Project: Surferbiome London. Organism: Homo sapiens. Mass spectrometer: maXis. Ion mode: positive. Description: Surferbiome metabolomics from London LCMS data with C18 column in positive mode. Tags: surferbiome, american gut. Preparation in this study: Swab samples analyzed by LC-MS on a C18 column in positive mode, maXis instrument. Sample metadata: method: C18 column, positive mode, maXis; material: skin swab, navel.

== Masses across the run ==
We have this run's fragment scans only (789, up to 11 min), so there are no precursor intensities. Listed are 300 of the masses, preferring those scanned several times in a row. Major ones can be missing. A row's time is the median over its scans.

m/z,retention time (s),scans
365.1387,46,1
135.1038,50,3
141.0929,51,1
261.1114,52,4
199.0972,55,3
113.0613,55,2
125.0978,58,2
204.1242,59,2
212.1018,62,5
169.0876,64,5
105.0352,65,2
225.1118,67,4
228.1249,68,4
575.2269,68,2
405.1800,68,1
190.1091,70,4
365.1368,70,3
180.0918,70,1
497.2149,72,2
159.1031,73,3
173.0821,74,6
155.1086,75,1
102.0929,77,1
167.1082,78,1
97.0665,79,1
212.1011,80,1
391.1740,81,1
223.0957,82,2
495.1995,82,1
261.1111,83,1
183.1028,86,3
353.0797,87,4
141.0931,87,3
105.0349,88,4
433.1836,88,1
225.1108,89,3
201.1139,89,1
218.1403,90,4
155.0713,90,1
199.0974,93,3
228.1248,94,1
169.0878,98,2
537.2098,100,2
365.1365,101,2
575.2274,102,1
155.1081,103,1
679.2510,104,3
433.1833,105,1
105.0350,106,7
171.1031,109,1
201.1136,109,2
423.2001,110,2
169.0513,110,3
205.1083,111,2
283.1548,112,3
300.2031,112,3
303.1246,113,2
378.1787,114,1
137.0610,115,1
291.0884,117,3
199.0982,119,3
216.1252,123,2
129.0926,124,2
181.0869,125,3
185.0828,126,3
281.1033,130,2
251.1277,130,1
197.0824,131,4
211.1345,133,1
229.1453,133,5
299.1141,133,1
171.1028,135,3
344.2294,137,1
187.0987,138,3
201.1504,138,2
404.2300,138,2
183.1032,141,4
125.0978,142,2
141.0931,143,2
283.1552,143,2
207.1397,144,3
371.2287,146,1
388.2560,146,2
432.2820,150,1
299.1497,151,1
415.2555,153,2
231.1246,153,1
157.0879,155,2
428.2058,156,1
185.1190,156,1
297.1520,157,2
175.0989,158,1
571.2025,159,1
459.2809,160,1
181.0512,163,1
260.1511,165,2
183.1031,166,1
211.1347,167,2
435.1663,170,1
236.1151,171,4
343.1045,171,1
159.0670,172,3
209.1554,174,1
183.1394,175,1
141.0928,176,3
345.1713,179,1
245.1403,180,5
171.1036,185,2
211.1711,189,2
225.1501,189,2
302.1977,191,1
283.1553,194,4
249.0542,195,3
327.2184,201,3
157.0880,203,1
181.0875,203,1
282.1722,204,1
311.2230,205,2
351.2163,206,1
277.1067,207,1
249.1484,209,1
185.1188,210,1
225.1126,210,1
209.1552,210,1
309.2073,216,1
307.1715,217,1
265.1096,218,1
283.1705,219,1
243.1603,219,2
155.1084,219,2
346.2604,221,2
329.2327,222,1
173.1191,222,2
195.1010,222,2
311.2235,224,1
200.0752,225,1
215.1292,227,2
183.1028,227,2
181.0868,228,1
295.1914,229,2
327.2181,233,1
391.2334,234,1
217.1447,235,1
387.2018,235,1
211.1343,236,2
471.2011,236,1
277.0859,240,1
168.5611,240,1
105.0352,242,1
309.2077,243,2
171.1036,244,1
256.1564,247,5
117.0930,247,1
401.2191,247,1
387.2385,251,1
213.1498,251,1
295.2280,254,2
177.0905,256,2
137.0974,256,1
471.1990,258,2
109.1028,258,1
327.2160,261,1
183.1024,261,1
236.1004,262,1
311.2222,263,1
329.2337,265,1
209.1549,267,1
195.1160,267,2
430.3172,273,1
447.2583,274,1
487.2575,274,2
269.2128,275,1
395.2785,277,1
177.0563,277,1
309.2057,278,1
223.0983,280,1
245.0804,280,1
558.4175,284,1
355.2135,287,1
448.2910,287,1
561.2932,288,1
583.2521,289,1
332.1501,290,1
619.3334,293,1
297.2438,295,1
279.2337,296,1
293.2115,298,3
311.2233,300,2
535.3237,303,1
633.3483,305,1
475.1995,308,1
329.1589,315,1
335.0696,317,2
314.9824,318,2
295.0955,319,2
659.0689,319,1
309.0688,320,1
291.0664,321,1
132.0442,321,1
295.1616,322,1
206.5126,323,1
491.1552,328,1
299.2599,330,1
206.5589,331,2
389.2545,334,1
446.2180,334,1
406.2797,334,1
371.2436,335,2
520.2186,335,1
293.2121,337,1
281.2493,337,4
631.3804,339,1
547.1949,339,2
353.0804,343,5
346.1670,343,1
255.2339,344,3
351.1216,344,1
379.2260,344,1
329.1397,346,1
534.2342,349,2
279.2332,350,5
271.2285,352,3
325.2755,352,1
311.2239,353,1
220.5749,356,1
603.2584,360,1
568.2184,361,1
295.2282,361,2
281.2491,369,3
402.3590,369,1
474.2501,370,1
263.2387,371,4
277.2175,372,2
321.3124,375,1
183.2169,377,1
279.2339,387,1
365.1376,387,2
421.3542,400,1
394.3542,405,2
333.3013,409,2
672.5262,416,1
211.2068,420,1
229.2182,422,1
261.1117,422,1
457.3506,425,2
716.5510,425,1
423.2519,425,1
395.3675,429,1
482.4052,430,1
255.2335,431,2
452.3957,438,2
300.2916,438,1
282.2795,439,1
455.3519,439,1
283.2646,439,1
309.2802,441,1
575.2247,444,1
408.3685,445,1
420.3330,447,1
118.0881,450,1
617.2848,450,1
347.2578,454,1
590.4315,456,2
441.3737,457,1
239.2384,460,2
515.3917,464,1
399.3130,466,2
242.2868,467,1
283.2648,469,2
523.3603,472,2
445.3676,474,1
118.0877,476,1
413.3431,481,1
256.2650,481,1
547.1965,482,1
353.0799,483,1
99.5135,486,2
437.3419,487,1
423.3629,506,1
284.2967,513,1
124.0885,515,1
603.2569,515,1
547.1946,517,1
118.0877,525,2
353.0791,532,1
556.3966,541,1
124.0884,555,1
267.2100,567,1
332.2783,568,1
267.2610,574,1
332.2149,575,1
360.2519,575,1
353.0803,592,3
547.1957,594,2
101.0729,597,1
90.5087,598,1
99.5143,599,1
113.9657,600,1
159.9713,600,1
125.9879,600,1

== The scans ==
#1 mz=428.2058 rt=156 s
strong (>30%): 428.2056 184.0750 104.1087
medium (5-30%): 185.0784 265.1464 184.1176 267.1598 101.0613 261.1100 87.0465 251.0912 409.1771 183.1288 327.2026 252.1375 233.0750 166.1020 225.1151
Probably LPC 9:1;O2, C17H34NO9P, as [M+H]+. This scan alone may not settle the call.
Assigned peaks: 428.2056 = precursor; 184.0750 = C12H10NO+

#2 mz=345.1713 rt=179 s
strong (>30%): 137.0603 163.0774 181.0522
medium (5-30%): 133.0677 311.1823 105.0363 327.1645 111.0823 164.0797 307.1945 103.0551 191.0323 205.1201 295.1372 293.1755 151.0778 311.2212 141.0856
Likely formula C20H24O5 ([M+H]+, ion C20H25O5+). Much of the strong signal is not assigned to this ion.

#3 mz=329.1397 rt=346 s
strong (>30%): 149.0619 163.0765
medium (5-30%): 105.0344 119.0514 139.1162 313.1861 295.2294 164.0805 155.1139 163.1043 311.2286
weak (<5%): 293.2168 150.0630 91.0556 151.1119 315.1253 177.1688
Likely formula C19H20O5 ([M+H]+, ion C19H21O5+). Much of the strong signal is not assigned to this ion.

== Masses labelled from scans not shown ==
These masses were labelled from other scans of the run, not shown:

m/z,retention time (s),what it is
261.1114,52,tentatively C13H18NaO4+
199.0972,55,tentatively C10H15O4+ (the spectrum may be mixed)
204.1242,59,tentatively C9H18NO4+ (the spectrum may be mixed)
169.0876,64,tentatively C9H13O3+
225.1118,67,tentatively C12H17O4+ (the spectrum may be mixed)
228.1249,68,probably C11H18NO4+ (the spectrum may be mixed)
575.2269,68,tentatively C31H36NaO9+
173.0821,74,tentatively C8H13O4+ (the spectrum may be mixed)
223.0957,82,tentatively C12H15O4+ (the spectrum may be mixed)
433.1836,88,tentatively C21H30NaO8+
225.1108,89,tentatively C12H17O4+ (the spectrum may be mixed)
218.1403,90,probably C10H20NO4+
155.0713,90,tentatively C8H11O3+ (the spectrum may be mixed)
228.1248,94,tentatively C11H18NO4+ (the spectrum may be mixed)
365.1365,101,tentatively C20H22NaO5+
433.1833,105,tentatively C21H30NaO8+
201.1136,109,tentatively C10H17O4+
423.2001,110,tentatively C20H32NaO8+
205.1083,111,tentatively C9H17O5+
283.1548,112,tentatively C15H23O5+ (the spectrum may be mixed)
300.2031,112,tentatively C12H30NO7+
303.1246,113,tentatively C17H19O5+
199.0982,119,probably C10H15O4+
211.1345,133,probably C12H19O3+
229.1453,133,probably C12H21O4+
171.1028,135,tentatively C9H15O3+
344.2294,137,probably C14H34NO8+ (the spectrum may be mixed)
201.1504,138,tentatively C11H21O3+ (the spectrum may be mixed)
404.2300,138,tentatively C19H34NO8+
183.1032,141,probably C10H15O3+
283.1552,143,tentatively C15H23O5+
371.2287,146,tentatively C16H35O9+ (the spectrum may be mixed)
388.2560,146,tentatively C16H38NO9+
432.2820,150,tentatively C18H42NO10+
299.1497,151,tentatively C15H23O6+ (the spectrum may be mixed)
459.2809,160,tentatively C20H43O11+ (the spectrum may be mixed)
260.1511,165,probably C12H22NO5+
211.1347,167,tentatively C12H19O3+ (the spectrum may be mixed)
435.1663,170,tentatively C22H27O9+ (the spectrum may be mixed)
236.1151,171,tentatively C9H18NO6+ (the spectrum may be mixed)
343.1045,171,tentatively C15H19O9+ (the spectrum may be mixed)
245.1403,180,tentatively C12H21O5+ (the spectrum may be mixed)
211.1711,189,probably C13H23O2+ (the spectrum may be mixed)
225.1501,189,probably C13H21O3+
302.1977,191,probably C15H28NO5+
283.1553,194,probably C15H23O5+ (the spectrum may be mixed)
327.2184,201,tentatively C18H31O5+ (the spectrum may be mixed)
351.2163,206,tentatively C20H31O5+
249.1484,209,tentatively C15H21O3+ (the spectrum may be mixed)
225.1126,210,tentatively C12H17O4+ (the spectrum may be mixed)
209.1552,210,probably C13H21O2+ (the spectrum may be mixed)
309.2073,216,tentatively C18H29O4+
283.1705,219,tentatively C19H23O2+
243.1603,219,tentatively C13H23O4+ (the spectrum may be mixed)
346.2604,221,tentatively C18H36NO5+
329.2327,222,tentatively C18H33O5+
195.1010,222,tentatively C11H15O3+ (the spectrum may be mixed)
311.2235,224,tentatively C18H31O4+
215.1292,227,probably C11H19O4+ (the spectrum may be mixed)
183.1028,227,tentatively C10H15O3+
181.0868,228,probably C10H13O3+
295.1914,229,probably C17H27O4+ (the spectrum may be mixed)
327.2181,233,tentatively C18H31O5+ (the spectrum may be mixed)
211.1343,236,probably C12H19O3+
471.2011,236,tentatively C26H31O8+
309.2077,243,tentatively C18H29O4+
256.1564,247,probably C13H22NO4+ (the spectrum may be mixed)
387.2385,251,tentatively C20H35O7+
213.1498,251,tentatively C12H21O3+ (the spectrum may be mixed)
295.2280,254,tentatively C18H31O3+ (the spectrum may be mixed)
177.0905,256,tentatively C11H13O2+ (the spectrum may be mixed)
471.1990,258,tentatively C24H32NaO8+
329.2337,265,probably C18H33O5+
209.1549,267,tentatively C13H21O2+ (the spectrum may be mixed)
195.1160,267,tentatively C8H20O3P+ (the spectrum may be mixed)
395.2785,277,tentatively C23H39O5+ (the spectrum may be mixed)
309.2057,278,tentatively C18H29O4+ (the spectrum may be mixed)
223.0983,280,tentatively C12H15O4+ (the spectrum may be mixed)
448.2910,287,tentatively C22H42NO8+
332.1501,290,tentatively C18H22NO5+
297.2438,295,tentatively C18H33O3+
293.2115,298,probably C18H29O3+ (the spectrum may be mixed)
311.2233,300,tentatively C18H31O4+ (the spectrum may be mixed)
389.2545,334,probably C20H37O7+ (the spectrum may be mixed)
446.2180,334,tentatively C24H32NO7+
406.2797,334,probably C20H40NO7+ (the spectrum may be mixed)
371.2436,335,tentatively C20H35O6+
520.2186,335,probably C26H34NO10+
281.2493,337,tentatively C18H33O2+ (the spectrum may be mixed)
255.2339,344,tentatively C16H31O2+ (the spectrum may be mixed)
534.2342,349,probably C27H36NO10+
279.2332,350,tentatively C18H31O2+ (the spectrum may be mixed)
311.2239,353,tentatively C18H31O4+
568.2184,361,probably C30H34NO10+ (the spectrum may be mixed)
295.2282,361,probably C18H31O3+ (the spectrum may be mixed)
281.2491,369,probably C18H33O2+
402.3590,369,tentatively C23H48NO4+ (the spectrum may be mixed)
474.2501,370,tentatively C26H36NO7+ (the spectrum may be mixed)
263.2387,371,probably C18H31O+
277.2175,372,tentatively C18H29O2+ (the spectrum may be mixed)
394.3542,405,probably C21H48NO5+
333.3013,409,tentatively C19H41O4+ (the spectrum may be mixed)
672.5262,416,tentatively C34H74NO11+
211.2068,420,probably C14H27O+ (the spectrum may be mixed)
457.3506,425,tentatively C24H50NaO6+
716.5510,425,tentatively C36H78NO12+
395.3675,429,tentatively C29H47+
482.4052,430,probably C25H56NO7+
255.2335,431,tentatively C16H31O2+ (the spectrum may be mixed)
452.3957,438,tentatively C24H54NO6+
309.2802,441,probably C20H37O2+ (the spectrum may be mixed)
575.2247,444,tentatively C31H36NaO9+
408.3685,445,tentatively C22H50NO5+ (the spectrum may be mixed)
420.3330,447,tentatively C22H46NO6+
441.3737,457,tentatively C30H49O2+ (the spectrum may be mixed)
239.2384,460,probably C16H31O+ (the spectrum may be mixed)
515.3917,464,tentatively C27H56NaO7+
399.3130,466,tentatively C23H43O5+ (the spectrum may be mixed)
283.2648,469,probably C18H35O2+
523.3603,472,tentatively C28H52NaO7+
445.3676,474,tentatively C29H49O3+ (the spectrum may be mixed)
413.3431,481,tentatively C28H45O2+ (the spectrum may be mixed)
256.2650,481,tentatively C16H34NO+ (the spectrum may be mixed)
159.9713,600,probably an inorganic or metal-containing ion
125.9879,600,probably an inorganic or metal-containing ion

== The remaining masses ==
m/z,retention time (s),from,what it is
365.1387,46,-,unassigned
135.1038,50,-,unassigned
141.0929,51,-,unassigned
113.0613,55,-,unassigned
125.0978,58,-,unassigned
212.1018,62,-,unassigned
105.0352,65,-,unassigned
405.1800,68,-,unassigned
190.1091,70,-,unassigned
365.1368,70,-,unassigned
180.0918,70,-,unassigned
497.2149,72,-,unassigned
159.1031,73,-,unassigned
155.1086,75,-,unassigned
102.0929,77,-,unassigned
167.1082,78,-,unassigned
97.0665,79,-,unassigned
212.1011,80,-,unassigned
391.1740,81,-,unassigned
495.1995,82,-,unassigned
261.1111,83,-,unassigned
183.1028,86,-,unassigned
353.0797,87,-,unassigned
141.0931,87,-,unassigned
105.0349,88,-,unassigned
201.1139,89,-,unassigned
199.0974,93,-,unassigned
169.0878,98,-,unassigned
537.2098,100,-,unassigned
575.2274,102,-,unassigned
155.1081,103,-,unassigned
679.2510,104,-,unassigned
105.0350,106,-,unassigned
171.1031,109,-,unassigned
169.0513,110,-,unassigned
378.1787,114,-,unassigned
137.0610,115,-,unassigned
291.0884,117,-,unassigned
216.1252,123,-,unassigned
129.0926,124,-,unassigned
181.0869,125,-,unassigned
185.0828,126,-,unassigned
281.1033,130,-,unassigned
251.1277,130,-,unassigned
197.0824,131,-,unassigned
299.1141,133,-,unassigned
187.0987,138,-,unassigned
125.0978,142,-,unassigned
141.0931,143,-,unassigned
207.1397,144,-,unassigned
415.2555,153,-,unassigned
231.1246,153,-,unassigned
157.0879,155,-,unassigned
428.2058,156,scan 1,"likely LPC 9:1;O2, C17H34NO9P [M+H]+"
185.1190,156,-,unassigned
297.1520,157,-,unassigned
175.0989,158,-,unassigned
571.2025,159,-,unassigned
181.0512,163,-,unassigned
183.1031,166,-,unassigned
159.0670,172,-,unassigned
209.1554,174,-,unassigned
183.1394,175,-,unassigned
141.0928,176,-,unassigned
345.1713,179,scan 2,probably C20H24O5 [M+H]+ (the spectrum may be mixed)
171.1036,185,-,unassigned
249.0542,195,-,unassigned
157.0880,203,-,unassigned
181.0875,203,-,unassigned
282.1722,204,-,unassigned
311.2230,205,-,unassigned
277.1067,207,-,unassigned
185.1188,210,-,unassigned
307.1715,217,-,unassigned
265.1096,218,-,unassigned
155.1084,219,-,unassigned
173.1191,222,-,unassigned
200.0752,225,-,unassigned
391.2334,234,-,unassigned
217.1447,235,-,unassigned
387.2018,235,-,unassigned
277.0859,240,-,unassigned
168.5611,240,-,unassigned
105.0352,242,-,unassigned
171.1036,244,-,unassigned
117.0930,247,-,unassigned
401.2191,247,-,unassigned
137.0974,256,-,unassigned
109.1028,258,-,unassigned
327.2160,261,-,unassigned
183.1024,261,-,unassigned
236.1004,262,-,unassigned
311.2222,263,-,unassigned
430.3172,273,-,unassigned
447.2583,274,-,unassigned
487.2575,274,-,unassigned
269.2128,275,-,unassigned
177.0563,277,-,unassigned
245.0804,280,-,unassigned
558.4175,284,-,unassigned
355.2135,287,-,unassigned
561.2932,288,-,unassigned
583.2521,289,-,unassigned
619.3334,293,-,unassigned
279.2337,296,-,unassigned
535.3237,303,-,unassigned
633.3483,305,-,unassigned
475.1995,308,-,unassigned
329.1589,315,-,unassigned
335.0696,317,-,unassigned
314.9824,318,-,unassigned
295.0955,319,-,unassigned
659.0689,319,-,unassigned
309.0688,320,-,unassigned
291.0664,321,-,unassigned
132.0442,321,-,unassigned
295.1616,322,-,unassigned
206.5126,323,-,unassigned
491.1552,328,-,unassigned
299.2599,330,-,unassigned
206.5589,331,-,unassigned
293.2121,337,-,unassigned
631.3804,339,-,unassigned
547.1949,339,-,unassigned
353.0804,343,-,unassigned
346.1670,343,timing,probably [M+NH4]+ of the molecule that gives 329.1397 (C19H20O5)
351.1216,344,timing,probably [M+Na]+ of the molecule that gives 329.1397 (C19H20O5)
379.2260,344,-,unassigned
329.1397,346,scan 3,probably C19H20O5 [M+H]+ (the spectrum may be mixed)
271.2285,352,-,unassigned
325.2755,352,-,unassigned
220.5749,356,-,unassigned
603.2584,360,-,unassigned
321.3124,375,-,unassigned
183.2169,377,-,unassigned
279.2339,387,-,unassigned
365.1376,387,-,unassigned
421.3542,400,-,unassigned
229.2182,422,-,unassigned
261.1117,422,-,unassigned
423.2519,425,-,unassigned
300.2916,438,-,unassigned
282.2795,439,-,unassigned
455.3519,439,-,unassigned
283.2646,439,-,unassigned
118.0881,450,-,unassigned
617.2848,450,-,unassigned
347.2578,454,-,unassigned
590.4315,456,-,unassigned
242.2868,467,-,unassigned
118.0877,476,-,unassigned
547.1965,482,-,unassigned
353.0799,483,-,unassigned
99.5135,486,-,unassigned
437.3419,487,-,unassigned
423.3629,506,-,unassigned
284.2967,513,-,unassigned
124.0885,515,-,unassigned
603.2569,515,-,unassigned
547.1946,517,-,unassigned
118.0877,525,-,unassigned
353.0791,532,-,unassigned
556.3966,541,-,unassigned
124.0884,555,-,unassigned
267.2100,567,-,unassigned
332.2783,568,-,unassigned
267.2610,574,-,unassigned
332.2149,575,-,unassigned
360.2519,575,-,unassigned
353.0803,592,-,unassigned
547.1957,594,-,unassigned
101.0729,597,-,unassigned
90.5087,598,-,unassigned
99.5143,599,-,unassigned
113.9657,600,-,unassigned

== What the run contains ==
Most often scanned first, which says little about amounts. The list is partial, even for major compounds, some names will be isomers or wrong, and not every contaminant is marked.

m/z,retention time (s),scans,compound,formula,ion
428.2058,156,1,likely LPC 9:1;O2,C17H34NO9P,[M+H]+